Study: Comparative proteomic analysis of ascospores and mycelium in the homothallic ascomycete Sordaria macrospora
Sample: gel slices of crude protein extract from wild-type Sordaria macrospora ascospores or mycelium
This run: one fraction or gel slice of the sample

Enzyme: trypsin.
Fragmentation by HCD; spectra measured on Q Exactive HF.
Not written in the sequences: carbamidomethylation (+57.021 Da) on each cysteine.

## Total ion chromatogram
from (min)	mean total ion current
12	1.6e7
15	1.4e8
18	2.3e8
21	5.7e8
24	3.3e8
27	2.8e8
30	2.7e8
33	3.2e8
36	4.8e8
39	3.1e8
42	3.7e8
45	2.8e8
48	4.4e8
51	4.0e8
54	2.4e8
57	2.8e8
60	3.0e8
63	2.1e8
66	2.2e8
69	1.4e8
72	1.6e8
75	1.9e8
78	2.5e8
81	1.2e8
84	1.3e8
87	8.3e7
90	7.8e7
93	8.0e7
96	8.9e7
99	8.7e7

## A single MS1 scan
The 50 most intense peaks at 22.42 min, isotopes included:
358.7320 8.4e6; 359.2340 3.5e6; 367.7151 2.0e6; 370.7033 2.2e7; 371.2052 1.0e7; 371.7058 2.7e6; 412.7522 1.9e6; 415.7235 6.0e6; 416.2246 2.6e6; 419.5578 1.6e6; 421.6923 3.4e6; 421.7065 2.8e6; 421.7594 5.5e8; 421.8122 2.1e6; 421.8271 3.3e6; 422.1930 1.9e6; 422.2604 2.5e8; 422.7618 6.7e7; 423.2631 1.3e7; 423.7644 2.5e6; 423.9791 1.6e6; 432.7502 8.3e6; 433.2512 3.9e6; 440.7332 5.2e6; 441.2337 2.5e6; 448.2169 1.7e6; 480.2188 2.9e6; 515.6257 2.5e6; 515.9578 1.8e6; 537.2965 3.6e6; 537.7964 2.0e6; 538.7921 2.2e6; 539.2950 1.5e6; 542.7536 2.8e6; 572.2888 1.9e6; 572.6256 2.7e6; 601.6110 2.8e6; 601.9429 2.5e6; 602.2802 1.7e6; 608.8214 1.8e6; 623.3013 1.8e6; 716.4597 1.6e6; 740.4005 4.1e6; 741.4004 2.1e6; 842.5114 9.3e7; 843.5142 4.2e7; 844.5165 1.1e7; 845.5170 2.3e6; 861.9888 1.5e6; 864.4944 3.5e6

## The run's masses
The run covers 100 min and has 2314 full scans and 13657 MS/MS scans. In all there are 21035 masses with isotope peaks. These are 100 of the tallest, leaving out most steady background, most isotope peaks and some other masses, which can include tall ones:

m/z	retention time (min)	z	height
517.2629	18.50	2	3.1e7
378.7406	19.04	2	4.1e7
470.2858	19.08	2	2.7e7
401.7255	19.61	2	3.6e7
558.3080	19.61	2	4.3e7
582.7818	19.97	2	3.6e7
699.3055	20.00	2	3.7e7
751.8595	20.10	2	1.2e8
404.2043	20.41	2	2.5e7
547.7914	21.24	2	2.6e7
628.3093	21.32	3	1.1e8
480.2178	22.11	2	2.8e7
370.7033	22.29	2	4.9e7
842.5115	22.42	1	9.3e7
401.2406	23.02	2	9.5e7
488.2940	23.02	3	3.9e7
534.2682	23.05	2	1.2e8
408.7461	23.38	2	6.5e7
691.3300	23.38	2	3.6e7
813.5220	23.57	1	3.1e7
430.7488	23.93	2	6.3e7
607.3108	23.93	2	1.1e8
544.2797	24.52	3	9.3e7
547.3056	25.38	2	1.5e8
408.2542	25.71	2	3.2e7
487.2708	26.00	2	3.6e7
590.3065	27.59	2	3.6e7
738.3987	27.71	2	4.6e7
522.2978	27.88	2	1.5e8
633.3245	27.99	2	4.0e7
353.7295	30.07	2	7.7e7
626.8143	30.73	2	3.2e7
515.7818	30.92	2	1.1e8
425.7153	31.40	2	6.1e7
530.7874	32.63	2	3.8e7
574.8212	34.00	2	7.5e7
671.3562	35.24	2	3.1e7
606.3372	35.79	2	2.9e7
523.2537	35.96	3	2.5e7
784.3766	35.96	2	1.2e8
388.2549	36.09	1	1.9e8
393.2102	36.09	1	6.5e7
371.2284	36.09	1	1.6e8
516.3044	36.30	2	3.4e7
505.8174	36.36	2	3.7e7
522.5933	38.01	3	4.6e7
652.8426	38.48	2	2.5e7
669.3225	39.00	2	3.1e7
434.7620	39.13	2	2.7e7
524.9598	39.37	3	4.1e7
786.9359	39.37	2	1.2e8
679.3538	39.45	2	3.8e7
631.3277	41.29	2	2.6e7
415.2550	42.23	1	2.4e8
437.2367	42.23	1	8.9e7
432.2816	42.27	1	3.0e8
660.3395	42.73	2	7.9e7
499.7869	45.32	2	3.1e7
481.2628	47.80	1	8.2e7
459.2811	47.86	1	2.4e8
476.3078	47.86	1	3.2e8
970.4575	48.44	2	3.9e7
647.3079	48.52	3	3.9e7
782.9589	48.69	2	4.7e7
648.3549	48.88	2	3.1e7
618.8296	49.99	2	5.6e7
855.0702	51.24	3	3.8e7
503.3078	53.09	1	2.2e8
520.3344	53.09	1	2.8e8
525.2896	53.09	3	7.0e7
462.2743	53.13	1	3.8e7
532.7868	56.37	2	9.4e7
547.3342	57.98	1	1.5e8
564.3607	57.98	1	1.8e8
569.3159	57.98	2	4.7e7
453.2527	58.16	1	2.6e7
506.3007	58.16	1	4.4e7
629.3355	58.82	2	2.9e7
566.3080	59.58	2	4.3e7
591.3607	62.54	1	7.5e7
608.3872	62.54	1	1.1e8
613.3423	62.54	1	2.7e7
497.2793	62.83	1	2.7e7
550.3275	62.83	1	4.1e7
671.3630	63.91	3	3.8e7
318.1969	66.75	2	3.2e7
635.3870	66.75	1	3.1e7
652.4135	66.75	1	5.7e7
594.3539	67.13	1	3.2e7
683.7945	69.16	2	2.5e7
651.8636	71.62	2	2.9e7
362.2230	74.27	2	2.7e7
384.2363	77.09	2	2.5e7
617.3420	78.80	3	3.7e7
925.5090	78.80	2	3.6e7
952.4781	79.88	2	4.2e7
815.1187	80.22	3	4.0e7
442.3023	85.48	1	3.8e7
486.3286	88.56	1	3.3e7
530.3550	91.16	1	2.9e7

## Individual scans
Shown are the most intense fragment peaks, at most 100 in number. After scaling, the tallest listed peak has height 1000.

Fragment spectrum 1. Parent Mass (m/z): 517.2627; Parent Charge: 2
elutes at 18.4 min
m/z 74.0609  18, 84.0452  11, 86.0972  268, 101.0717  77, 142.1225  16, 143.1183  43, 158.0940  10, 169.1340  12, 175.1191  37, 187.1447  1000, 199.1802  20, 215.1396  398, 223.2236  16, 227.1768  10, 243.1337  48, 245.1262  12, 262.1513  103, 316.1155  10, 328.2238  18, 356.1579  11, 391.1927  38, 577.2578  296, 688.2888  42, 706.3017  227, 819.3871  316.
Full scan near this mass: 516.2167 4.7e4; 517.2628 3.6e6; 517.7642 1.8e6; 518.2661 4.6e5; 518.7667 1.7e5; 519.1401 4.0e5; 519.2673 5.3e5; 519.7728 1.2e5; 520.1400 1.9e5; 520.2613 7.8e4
Likeliest peptide: TLLEGEESR
Estimated probability: 0.99
Annotation:
m/z 187.1447: a2
m/z 215.1396: b2
m/z 819.3871: y7
m/z 577.2578: y5
m/z 86.0972: Imm-L/I
m/z 706.3017: y6
m/z 262.1513: y2
m/z 243.1337: int LE
m/z 688.2888: y6-H2O
m/z 391.1927: y3
m/z 175.1191: y1
m/z 199.1802: int LL-CO
m/z 328.2238: b3
m/z 74.0609: a1
m/z 245.1262: y2-NH3
m/z 84.0452: Imm-E-H2O
m/z 316.1155: int EGE
m/z 158.0940: y1-NH3
m/z 227.1768: int LL

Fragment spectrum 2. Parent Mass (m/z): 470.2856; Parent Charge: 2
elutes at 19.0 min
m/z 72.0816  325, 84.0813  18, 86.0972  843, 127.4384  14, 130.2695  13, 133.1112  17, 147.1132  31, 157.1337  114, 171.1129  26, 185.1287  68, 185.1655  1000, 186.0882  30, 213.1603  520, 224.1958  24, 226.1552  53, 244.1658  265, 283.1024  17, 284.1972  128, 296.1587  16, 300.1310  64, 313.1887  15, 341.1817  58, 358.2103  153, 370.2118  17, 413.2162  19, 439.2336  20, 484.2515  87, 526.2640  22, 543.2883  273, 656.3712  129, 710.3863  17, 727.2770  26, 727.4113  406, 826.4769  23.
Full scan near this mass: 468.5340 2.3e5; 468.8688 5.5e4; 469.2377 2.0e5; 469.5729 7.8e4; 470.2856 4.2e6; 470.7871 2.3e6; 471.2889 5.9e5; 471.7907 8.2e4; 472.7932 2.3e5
Likeliest peptide: LVALGQNPK
Estimated probability: 0.99
Annotation:
m/z 185.1655: a2
m/z 86.0972: Imm-L/I
m/z 213.1603: b2
m/z 727.4113: y7
m/z 72.0816: Imm-V
m/z 543.2883: y5
m/z 244.1658: y2
m/z 358.2103: y3
m/z 656.3712: y6
m/z 284.1972: b3
m/z 157.1337: int AL-CO
m/z 185.1287: int AL
m/z 300.1310: int GQN
m/z 341.1817: y3-NH3
m/z 226.1552: y2-H2O
m/z 147.1132: y1
m/z 186.0882: int GQ
m/z 171.1129: int VA
m/z 826.4769: y8
m/z 526.2640: y5-NH3
m/z 413.2162: int LGQN
m/z 84.0813: Imm-K-NH3
m/z 370.2118: int ALGQ
m/z 710.3863: y7-NH3

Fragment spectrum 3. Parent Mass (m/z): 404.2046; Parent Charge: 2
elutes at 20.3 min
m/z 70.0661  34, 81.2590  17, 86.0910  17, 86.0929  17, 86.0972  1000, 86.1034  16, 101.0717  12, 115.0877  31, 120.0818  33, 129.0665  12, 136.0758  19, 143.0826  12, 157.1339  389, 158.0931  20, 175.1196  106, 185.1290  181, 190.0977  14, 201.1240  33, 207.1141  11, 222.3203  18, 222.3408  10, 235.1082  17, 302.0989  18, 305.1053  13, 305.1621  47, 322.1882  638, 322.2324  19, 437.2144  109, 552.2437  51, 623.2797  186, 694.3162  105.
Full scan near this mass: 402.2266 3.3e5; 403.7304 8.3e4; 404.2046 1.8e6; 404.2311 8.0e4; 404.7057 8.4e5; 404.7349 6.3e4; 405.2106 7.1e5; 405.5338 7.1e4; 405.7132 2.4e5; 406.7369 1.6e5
Likeliest peptide: LAADDFR
Estimated probability: 0.99
Annotation:
m/z 86.0972: Imm-L/I
m/z 322.1882: y2
m/z 157.1339: a2
m/z 623.2797: y5
m/z 185.1290: b2
m/z 437.2144: y3
m/z 175.1196: y1
m/z 694.3162: y6
m/z 552.2437: y4
m/z 305.1621: y2-NH3
m/z 120.0818: Imm-F
m/z 115.0877: int AA-CO
m/z 158.0931: y1-NH3
m/z 302.0989: int ADD
m/z 143.0826: int AA

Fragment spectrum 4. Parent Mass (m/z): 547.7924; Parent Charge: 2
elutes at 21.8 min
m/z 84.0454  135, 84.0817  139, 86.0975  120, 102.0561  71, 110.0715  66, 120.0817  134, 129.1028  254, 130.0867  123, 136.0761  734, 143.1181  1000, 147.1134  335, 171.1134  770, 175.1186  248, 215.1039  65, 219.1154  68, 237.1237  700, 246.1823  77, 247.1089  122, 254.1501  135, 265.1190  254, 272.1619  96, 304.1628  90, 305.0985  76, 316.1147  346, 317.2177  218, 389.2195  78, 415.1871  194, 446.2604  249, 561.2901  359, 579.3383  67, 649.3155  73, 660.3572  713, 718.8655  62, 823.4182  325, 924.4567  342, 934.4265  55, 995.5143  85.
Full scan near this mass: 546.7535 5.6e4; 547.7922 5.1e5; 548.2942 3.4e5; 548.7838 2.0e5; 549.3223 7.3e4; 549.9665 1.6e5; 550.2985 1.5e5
Likeliest peptide: VATYVDEAVK
Estimated probability: 0.99
Annotation:
m/z 143.1181: a2
m/z 171.1134: b2
m/z 136.0761: Imm-Y
m/z 660.3572: y6
m/z 237.1237: int TY-CO
m/z 561.2901: y5
m/z 316.1147: int DEA
m/z 924.4567: y8
m/z 147.1134: y1
m/z 823.4182: y7
m/z 129.1028: y1-H2O
m/z 265.1190: int TY
m/z 446.2604: y4
m/z 317.2177: y3
m/z 84.0817: Imm-K-NH3
m/z 84.0454: Imm-E-H2O
m/z 254.1501: b3-H2O
m/z 130.0867: y1-NH3
m/z 247.1089: int TY-H2O
m/z 272.1619: b3
m/z 995.5143: y9
m/z 246.1823: y2
m/z 649.3155: b6
m/z 102.0561: Imm-E
m/z 215.1039: int VD

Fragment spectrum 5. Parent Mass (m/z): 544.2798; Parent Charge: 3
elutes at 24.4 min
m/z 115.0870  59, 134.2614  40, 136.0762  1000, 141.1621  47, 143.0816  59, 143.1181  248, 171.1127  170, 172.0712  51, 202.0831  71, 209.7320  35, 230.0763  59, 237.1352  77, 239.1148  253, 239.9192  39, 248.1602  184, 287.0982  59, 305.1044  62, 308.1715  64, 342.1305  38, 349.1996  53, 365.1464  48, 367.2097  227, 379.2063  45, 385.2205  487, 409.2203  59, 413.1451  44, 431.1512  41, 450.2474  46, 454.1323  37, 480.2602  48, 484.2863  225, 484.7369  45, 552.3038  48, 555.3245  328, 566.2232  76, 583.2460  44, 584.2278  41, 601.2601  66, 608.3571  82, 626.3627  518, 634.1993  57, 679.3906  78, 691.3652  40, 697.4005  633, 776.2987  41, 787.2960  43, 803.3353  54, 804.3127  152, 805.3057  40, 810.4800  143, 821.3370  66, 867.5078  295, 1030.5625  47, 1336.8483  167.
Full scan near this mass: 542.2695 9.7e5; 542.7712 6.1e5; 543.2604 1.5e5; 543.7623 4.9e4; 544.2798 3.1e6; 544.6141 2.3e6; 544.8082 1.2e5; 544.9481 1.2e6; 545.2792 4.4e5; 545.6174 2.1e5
Likeliest peptide: LGNDSNYGLAAAVHTK
Estimated probability: 0.99
Annotation:
m/z 136.0762: Imm-Y
m/z 697.4005: y7
m/z 626.3627: y6
m/z 385.2205: y3
m/z 555.3245: y5
m/z 867.5078: y9
m/z 239.1148: int HT
m/z 143.1181: a2
m/z 367.2097: y3-H2O
m/z 484.2863: y4
m/z 248.1602: y2
m/z 171.1127: b2
m/z 804.3127: b8-NH3
m/z 810.4800: y8
m/z 608.3571: y6-H2O
m/z 679.3906: y7-H2O
m/z 237.1352: int VH
m/z 202.0831: int SN
m/z 821.3370: b8
m/z 601.2601: b6
m/z 308.1715: int AVH
m/z 115.0870: int AA-CO
m/z 409.2203: int AVHT
m/z 143.0816: int AA
m/z 287.0982: int GND
m/z 230.0763: int ND
m/z 803.3353: b8-H2O
m/z 349.1996: y7(2+)
m/z 172.0712: int GN
m/z 365.1464: int SNY
m/z 1030.5625: y10
m/z 379.2063: int AAVH
m/z 583.2460: b6-H2O
m/z 431.1512: int NDSN
m/z 584.2278: b6-NH3

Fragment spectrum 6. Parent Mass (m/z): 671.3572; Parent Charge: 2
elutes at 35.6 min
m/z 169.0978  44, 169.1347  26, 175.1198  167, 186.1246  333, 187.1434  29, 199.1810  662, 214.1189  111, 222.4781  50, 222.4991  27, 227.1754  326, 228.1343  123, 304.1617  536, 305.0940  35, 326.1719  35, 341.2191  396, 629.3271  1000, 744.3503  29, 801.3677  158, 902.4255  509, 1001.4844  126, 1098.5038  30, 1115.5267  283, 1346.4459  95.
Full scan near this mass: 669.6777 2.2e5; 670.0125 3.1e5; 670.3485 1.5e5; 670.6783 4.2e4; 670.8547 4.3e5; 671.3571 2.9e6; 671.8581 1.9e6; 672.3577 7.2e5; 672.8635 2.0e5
Likeliest peptide: IINVTGDPIDER
Estimated probability: 0.99
Annotation:
m/z 629.3271: y5
m/z 199.1810: a2
m/z 304.1617: y2
m/z 902.4255: y8
m/z 341.2191: b3
m/z 186.1246: int NV-CO
m/z 227.1754: b2
m/z 1115.5267: y10
m/z 175.1198: y1
m/z 801.3677: y7
m/z 1001.4844: y9
m/z 228.1343: int IN
m/z 214.1189: int NV
m/z 326.1719: int DPI
m/z 1098.5038: y10-NH3
m/z 744.3503: y6

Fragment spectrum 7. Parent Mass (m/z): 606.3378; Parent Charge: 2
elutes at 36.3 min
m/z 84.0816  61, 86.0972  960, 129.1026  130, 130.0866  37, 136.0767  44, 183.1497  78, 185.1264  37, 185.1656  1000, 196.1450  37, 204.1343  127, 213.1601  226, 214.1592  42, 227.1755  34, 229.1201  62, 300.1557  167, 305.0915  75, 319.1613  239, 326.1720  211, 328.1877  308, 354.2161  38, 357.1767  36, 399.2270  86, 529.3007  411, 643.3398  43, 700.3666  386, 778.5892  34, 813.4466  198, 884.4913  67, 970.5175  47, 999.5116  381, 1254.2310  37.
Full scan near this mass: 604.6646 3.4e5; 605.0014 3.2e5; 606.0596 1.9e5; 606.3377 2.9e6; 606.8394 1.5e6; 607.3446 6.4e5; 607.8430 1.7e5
Likeliest peptide: VIDALGNPIDGK
Estimated probability: 0.99
Annotation:
m/z 185.1656: a2
m/z 86.0972: Imm-L/I
m/z 529.3007: y5
m/z 700.3666: y7
m/z 999.5116: y10
m/z 328.1877: b3
m/z 319.1613: y3
m/z 213.1601: b2
m/z 326.1720: int PID
m/z 813.4466: y8
m/z 300.1557: int IDA
m/z 129.1026: y1-H2O
m/z 204.1343: y2
m/z 399.2270: b4
m/z 884.4913: y9
m/z 229.1201: int ID
m/z 84.0816: Imm-K-NH3
m/z 643.3398: y6
m/z 130.0866: y1-NH3
m/z 357.1767: int DALG

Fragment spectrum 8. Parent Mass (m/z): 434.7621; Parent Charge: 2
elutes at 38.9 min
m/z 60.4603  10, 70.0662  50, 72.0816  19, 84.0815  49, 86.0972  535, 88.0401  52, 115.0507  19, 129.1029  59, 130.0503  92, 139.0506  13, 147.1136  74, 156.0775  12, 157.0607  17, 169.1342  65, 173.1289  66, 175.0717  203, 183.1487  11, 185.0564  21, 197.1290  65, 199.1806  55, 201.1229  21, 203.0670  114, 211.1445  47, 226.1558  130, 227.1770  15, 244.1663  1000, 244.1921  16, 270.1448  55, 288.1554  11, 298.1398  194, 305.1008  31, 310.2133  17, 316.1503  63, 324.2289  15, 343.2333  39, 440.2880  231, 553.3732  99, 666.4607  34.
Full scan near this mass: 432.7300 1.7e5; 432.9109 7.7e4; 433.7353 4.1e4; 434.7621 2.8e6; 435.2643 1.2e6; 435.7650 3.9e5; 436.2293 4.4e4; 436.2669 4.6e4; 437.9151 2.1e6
Likeliest peptide: DSLLPVPK
Estimated probability: 0.99
Annotation:
m/z 244.1663: y2
m/z 86.0972: Imm-L/I
m/z 440.2880: y4
m/z 175.0717: a2
m/z 298.1398: b3-H2O
m/z 226.1558: y2-H2O
m/z 203.0670: b2
m/z 553.3732: y5
m/z 147.1136: y1
m/z 173.1289: int SL-CO
m/z 169.1342: int PV-CO
m/z 197.1290: int PV
m/z 316.1503: b3
m/z 129.1029: y1-H2O
m/z 199.1806: int LL-CO
m/z 88.0401: a1
m/z 70.0662: Imm-P
m/z 84.0815: Imm-K-NH3
m/z 211.1445: int LP
m/z 343.2333: y3
m/z 666.4607: y6
m/z 201.1229: int SL
m/z 185.0564: b2-H2O
m/z 72.0816: Imm-V
m/z 310.2133: int LPV
m/z 227.1770: int LL
m/z 324.2289: int LLP
m/z 288.1554: a3
m/z 183.1487: int LP-CO

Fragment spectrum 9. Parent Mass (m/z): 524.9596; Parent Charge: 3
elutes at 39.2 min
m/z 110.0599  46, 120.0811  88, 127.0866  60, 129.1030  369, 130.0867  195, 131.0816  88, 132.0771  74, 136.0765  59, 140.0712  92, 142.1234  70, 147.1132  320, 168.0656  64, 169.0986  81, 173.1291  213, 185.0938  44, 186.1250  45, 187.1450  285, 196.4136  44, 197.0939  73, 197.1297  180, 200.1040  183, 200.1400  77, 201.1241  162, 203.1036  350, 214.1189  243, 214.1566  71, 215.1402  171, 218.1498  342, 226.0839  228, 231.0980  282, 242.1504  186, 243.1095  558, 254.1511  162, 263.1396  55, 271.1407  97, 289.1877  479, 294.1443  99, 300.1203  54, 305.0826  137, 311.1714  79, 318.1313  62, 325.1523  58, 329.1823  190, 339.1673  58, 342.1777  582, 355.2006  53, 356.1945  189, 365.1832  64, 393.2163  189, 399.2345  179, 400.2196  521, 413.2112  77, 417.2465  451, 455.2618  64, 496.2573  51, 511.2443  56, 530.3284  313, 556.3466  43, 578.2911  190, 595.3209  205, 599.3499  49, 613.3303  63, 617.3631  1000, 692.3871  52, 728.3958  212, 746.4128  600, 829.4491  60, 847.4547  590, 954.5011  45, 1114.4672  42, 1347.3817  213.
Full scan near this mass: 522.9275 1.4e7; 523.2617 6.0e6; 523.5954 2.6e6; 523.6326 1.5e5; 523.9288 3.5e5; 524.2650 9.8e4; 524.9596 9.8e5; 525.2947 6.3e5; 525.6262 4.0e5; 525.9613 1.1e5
Likeliest peptide: VNQIGTLTESIQAAK
Estimated probability: 0.99
Annotation:
m/z 617.3631: y6
m/z 746.4128: y7
m/z 847.4547: y8
m/z 342.1777: b3
m/z 243.1095: int NQ
m/z 400.2196: y4-NH3
m/z 289.1877: y3
m/z 417.2465: y4
m/z 129.1030: y1-H2O
m/z 203.1036: int TE-CO
m/z 218.1498: y2
m/z 147.1132: y1
m/z 530.3284: y5
m/z 187.1450: int TL-CO
m/z 231.0980: int TE
m/z 214.1189: b2
m/z 728.3958: y7-H2O
m/z 595.3209: b6-H2O
m/z 130.0867: y1-NH3
m/z 329.1823: int SIQ
m/z 356.1945: int NQI
m/z 242.1504: int QI
m/z 200.1040: int QA
m/z 197.1297: int TL-H2O
m/z 399.2345: y4-H2O
m/z 215.1402: int TL
m/z 201.1241: y2-NH3
m/z 271.1407: int QAA
m/z 311.1714: int SIQ-H2O
m/z 200.1400: y2-H2O
m/z 197.0939: b2-NH3
m/z 214.1566: int QI-CO
m/z 455.2618: b4
m/z 613.3303: b6
m/z 318.1313: int TES
m/z 829.4491: y8-H2O
m/z 325.1523: b3-NH3
m/z 300.1203: int TES-H2O
m/z 599.3499: y6-H2O
m/z 186.1250: a2

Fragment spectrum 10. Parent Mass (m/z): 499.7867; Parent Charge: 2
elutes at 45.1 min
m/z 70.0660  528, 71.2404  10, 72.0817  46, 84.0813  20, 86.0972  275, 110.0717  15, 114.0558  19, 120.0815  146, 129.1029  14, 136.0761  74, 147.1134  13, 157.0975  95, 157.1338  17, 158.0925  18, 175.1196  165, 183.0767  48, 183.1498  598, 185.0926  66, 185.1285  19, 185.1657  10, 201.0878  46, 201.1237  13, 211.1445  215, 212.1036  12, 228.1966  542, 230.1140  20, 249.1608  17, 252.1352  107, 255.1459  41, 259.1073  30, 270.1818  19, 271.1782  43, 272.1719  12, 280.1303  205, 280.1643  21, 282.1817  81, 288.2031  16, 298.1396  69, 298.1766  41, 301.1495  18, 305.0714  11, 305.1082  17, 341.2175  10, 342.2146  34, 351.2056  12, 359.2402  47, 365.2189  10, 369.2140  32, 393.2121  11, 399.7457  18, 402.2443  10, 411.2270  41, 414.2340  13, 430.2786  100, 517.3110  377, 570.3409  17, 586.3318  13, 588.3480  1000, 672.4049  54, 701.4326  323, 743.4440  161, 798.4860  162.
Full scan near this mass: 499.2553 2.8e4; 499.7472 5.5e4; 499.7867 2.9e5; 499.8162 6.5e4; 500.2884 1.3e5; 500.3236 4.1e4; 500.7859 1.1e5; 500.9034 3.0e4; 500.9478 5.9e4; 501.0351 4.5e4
Likeliest peptide: (ac)-ASPIASAALR
Estimated probability: 0.99
Annotation:
m/z 588.3480: y6
m/z 183.1498: int PI-CO
m/z 70.0660: Imm-P
m/z 517.3110: y5
m/z 701.4326: y7
m/z 86.0972: Imm-L/I
m/z 211.1445: int PI
m/z 280.1303: b3-H2O
m/z 175.1196: y1
m/z 798.4860: y8
m/z 430.2786: y4
m/z 157.0975: int SP-CO
m/z 282.1817: int PIA
m/z 298.1396: b3
m/z 185.0926: int SP
m/z 183.0767: b2-H2O
m/z 359.2402: y3
m/z 201.0878: b2
m/z 271.1782: y2-NH3
m/z 298.1766: int SPI
m/z 411.2270: b4
m/z 342.2146: y3-NH3
m/z 369.2140: int SPIA
m/z 280.1643: int SPI-H2O
m/z 230.1140: int ASA
m/z 185.1285: int IA
m/z 114.0558: b1
m/z 158.0925: y1-NH3
m/z 301.1495: int ASAA
m/z 399.7457: y8(2+)
m/z 570.3409: y6-H2O
m/z 157.1338: int IA-CO
m/z 288.2031: y2
m/z 212.1036: int ASA-H2O
m/z 393.2121: b4-H2O

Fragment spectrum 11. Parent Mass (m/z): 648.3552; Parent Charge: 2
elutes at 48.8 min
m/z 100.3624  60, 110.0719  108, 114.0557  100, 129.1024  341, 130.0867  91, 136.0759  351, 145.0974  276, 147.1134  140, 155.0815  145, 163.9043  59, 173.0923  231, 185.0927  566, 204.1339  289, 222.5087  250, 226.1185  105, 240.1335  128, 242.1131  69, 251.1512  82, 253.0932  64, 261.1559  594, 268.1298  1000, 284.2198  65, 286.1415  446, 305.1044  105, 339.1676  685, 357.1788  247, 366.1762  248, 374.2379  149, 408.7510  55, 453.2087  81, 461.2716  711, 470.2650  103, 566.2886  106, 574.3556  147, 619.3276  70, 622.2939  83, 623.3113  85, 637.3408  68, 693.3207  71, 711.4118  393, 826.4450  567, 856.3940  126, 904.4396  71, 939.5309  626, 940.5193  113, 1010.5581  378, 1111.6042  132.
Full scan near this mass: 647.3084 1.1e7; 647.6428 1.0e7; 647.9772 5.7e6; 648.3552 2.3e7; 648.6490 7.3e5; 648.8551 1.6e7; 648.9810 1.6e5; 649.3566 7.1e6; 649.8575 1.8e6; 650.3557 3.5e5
Likeliest peptide: (ac)-AATALDHLSLGGK
Estimated probability: 0.99
Annotation:
m/z 268.1298: b3-H2O
m/z 461.2716: y5
m/z 339.1676: b4-H2O
m/z 939.5309: y9
m/z 261.1559: y3
m/z 826.4450: y8
m/z 185.0927: b2
m/z 286.1415: b3
m/z 711.4118: y7
m/z 1010.5581: y10
m/z 129.1024: y1-H2O
m/z 204.1339: y2
m/z 145.0974: int AT-CO
m/z 366.1762: int LDH
m/z 357.1788: b4
m/z 173.0923: int AT
m/z 374.2379: y4
m/z 574.3556: y6
m/z 155.0815: int AT-H2O
m/z 147.1134: y1
m/z 1111.6042: y11
m/z 110.0719: Imm-H
m/z 566.2886: b12-H2O(2+)
m/z 470.2650: b5
m/z 114.0557: b1
m/z 130.0867: y1-NH3
m/z 251.1512: int HL
m/z 453.2087: int DHLS
m/z 904.4396: b9-H2O
m/z 253.0932: int DH

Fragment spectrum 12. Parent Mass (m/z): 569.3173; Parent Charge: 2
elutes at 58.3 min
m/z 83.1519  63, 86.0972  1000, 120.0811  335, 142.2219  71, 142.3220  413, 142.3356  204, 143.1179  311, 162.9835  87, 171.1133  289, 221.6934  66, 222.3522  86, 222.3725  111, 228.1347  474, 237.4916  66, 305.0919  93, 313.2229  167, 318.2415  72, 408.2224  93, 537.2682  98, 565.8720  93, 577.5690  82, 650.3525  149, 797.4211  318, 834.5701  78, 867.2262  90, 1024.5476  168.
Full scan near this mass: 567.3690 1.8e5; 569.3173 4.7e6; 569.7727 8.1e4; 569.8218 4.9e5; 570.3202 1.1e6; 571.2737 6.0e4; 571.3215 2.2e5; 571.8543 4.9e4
Likeliest peptide: LGGLFLENFK
Estimated probability: 0.99
Annotation:
m/z 86.0972: Imm-L/I
m/z 228.1347: b3
m/z 120.0811: Imm-F
m/z 797.4211: y6
m/z 143.1179: a2
m/z 171.1133: b2
m/z 1024.5476: y9
m/z 650.3525: y5
m/z 537.2682: y4
m/z 408.2224: y3

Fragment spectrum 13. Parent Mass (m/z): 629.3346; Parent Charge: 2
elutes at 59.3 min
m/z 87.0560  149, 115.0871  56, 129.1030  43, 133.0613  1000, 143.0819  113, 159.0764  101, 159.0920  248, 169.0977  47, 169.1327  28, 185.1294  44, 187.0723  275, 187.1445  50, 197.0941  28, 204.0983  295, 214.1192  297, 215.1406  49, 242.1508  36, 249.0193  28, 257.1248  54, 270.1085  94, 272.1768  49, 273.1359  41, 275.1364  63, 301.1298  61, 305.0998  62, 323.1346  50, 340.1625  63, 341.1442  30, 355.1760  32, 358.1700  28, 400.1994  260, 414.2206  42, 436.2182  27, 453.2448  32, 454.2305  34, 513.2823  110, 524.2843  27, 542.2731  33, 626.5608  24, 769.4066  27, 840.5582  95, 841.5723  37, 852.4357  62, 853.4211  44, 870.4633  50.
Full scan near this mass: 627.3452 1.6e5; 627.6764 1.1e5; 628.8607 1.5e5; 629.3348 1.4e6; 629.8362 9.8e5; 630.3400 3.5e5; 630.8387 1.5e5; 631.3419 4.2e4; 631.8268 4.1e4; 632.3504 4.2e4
Likeliest peptide: VNWIQQTIAAN
Estimated probability: 0.99
Annotation:
m/z 133.0613: y1
m/z 214.1192: b2
m/z 204.0983: y2
m/z 187.0723: y2-NH3
m/z 400.1994: b3
m/z 159.0920: Imm-W
m/z 87.0560: Imm-N
m/z 143.0819: int AA
m/z 513.2823: b4
m/z 275.1364: y3
m/z 852.4357: b7-H2O
m/z 301.1298: int NW
m/z 115.0871: int AA-CO
m/z 257.1248: y3-H2O
m/z 187.1445: int TI-CO
m/z 215.1406: int TI
m/z 185.1294: int IA
m/z 853.4211: b7-NH3
m/z 273.1359: int NW-CO
m/z 242.1508: int IQ
m/z 542.2731: int NWIQ
m/z 197.0941: b2-NH3
m/z 769.4066: b6

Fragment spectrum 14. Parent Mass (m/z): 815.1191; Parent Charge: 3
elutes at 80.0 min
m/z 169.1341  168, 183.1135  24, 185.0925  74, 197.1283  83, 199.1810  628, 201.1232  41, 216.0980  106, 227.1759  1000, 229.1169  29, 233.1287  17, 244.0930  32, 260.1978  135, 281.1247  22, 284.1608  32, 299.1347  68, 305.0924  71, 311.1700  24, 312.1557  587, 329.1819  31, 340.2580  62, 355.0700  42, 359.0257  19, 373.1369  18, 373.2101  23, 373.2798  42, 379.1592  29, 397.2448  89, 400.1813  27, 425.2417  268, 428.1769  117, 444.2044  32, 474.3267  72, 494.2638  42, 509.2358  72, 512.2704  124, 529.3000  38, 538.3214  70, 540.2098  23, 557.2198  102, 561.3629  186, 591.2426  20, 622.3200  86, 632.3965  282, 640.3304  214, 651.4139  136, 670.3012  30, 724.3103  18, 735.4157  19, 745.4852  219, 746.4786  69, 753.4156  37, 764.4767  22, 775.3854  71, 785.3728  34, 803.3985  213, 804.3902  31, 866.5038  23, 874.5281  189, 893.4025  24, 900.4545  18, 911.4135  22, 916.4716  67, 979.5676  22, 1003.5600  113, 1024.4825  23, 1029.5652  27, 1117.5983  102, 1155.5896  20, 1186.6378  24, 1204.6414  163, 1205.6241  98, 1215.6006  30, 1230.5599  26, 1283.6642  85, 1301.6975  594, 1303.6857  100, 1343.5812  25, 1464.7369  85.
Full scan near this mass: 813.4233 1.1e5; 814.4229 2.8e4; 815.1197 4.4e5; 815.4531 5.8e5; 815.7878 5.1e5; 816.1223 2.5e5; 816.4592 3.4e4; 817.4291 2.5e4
Likeliest peptide: ILIPVDLSQYPSNEELASTLLK
Estimated probability: 0.99
Annotation:
m/z 227.1759: b2
m/z 199.1810: a2
m/z 1301.6975: y12
m/z 312.1557: int PVD
m/z 632.3965: y6
m/z 425.2417: int IPVD
m/z 745.4852: y7
m/z 640.3304: int PVDLSQ
m/z 874.5281: y8
m/z 561.3629: y5
m/z 169.1341: int PV-CO
m/z 1204.6414: y11
m/z 651.4139: b6
m/z 260.1978: y2
m/z 512.2704: int PVDLS
m/z 428.1769: int PSNE
m/z 1003.5600: y9
m/z 216.0980: int SQ
m/z 1117.5983: y10
m/z 557.2198: int PSNEE
m/z 1464.7369: y13
m/z 1283.6642: y12-H2O
m/z 197.1283: int PV
m/z 185.0925: int PS
m/z 474.3267: y4
m/z 746.4786: b7-H2O
m/z 299.1347: int PSN
m/z 340.2580: b3
m/z 373.2798: y3
m/z 201.1232: int LS
m/z 444.2044: int DLSQ
m/z 244.0930: int NE
m/z 329.1819: int LSQ
m/z 670.3012: int PSNEEL
m/z 379.1592: int SQY
m/z 229.1169: int DL
m/z 183.1135: int LS-H2O
m/z 311.1700: int LSQ-H2O
m/z 1186.6378: y11-H2O
m/z 373.2101: int LAST
m/z 281.1247: int PSN-H2O
m/z 979.5676: b9
m/z 764.4767: b7
m/z 373.1369: int NEE

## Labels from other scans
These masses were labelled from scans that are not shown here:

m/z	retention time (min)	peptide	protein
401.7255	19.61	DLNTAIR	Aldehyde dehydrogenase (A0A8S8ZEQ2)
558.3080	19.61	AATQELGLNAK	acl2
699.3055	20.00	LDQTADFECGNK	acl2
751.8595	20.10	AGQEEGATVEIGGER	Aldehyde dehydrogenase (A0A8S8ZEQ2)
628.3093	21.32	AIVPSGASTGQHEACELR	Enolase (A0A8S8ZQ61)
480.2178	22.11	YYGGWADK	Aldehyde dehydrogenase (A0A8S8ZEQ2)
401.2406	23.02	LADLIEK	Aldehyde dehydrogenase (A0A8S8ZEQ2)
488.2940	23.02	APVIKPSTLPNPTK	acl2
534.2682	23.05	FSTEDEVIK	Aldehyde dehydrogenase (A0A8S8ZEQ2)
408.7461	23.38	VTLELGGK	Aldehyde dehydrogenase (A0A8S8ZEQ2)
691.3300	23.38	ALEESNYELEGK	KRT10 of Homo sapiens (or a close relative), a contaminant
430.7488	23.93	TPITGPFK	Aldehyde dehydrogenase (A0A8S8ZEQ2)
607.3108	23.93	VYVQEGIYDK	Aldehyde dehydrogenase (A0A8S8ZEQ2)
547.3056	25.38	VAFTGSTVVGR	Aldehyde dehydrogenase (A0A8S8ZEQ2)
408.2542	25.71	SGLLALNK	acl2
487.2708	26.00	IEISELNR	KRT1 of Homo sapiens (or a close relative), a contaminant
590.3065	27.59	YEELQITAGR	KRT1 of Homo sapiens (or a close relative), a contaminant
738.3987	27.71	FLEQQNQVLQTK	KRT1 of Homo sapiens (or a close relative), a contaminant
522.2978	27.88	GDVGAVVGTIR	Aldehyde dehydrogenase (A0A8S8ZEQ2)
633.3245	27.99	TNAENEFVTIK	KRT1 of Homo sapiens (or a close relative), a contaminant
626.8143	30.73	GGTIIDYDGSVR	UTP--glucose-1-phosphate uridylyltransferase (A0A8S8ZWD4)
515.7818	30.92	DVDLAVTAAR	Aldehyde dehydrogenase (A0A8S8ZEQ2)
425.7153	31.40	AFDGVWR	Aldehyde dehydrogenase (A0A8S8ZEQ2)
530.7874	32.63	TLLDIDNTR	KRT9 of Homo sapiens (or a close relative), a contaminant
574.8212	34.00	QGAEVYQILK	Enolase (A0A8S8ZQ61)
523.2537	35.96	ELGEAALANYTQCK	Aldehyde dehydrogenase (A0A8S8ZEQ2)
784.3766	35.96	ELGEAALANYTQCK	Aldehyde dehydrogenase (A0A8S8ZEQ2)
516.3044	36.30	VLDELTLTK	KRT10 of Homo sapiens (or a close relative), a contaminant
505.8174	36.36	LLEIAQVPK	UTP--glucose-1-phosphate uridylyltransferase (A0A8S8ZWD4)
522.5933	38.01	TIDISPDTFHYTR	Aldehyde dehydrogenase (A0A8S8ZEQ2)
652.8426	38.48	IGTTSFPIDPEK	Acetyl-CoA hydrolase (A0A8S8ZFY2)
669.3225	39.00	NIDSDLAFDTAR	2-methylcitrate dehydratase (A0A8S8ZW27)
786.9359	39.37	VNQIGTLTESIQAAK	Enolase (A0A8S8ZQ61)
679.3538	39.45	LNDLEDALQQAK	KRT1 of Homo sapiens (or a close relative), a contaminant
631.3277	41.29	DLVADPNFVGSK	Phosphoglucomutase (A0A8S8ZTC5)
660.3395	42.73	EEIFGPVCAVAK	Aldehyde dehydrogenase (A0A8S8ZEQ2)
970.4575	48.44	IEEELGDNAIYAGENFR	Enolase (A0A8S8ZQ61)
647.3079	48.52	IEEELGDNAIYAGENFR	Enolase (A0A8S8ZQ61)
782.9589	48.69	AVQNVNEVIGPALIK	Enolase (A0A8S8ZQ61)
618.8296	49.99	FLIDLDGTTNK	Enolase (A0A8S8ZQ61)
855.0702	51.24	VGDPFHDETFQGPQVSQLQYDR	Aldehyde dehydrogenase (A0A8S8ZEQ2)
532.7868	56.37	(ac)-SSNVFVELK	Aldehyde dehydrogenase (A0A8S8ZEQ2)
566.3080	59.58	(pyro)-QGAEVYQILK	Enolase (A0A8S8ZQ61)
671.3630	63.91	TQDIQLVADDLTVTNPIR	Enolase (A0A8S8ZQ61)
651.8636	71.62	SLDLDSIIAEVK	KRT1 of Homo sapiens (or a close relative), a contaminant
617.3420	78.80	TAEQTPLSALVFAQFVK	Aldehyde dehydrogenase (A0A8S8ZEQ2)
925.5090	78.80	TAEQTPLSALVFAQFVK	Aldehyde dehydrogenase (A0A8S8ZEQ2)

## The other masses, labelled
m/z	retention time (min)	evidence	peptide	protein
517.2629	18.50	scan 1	TLLEGEESR	KRT1 of Homo sapiens (or a close relative), a contaminant
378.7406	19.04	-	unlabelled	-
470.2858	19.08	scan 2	LVALGQNPK	2-methylcitrate dehydratase (A0A8S8ZW27)
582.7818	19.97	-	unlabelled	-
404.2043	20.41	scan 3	LAADDFR	KRT10 of Homo sapiens (or a close relative), a contaminant
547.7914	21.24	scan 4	VATYVDEAVK	Serine hydroxymethyltransferase (A0A8S9A4H1)
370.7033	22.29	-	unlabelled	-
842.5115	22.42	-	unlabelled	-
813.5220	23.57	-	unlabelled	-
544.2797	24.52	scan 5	LGNDSNYGLAAAVHTK	Aldehyde dehydrogenase (A0A8S8ZEQ2)
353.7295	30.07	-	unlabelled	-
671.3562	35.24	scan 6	IINVTGDPIDER	ATP synthase subunit beta (A0A8S8ZKG8)
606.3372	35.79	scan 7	VIDALGNPIDGK	ATP synthase subunit alpha (A0A8S8ZW40)
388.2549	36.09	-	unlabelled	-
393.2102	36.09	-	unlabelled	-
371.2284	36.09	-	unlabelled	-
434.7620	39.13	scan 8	DSLLPVPK	UTP--glucose-1-phosphate uridylyltransferase (A0A8S8ZWD4)
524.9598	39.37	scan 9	VNQIGTLTESIQAAK	Enolase (A0A8S8ZQ61)
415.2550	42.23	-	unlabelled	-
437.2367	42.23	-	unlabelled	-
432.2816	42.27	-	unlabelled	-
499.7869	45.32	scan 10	(ac)-ASPIASAALR	Acetyl-CoA hydrolase (A0A8S8ZFY2)
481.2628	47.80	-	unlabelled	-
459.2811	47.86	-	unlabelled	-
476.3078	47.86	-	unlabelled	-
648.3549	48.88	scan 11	(ac)-AATALDHLSLGGK	Pyruvate kinase (A0A8S8ZME6)
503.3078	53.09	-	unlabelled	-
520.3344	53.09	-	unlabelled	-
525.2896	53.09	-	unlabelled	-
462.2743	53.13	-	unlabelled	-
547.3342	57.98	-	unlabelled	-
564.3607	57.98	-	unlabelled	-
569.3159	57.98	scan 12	LGGLFLENFK	Phosphoenolpyruvate carboxykinase (ATP) (A0A8S8ZZC0)
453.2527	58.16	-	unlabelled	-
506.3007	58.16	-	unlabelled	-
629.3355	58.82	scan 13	VNWIQQTIAAN	Trypsin (P00761) of Sus scrofa, a contaminant
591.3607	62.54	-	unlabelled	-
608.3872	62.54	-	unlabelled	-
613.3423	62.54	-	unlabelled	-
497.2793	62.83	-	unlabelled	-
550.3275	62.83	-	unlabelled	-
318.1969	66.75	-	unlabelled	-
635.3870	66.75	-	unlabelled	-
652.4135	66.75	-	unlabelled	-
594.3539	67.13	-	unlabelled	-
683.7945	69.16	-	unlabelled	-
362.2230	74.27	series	likely a PEG-type polymer or detergent, in a series with steps of C2H4O	-
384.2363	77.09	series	likely a PEG-type polymer or detergent, in a series with steps of C2H4O	-
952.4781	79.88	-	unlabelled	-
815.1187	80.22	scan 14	ILIPVDLSQYPSNEELASTLLK	acl2
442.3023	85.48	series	likely a PEG-type polymer or detergent, in a series with steps of C2H4O	-
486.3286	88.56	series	likely a PEG-type polymer or detergent, in a series with steps of C2H4O	-
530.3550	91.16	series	likely a PEG-type polymer or detergent, in a series with steps of C2H4O	-

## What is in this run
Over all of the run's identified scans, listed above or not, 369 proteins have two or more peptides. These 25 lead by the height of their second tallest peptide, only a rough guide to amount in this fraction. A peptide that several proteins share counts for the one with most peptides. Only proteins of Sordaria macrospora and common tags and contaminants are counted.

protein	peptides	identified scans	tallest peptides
Aldehyde dehydrogenase (SMACR_08869, A0A8S8ZEQ2)	62	291	1.5e8 1.5e8 1.2e8
Enolase (SMACR_00379, A0A8S8ZQ61)	36	238	1.2e8 1.1e8 7.5e7
Keratin, type II cytoskeletal 1 (KRT1, P04264, Homo sapiens), a common contaminant	48	130	4.6e7 4.0e7 3.8e7
ATP citrate synthase (acl2, A0A8S8ZNP2)	29	118	4.3e7 4.0e7 3.9e7
Keratin, type I cytoskeletal 10 (KRT10, P13645, Homo sapiens), a common contaminant	38	85	3.6e7 3.4e7 2.5e7
UTP--glucose-1-phosphate uridylyltransferase (SMACR_04810, A0A8S8ZWD4)	28	94	3.7e7 3.2e7 2.7e7
Trypsin (P00761, Sus scrofa), a common contaminant	9	46	5.6e8 2.9e7 1.2e7
2-methylcitrate dehydratase (SMACR_01359, A0A8S8ZW27)	35	112	3.1e7 2.7e7 2.5e7
Acetyl-CoA hydrolase (SMACR_09176, A0A8S8ZFY2)	22	48	3.1e7 2.5e7 2.0e7
ATP synthase subunit alpha (SMACR_05959, A0A8S8ZW40)	29	99	2.9e7 2.3e7 2.2e7
ATP synthase subunit beta (SMACR_04164, A0A8S8ZKG8)	27	98	3.1e7 2.3e7 1.9e7
non-chaperonin molecular chaperone ATPase (SMACR_04972, A0A8S8ZGD3)	32	85	3.4e7 2.3e7 2.3e7
Serine hydroxymethyltransferase (SMACR_03713, A0A8S9A4H1)	23	89	2.6e7 2.1e7 2.1e7
Keratin, type I cytoskeletal 9 (KRT9, P35527, Homo sapiens), a common contaminant	32	77	3.8e7 1.9e7 1.5e7
Elongation factor 1-alpha (TEF, Q09069)	16	39	1.9e7 1.9e7 9.2e6
ATP citrate synthase (acl1, A0A8S8ZNB4)	41	162	1.8e7 1.6e7 1.2e7
O-acetylhomoserine aminocarboxypropyltransferase (SMACR_02379, A0A8S8ZSU4)	25	57	1.6e7 1.5e7 1.3e7
Protein disulfide-isomerase (SMACR_00384, A0A8S8ZR77)	28	51	2.2e7 1.5e7 1.5e7
Phosphoglucomutase (SMACR_04221, A0A8S8ZTC5)	30	85	2.6e7 1.3e7 1.2e7
Pyruvate kinase (SMACR_04927, A0A8S8ZME6)	27	62	3.1e7 1.2e7 5.4e6
Aminotransferase class V domain-containing protein (SMACR_07302, A0A8S8ZNT8)	27	70	2.1e7 1.1e7 9.6e6
Keratin, type II cytoskeletal 2 epidermal (KRT2, P35908, Homo sapiens), a common contaminant	26	51	1.2e7 1.1e7 9.1e6
2,3-bisphosphoglycerate-independent phosphoglycerate mutase (SMACR_03693, A0A8S9A4J1)	22	45	1.2e7 1.1e7 5.1e6
Isocitrate lyase (SMACR_04370, A0A8S8ZJP5)	20	47	1.0e7 1.0e7 5.5e6
Glucose-6-phosphate isomerase (SMACR_00816, A0A8S9A3C7)	18	30	1.4e7 1.0e7 4.6e6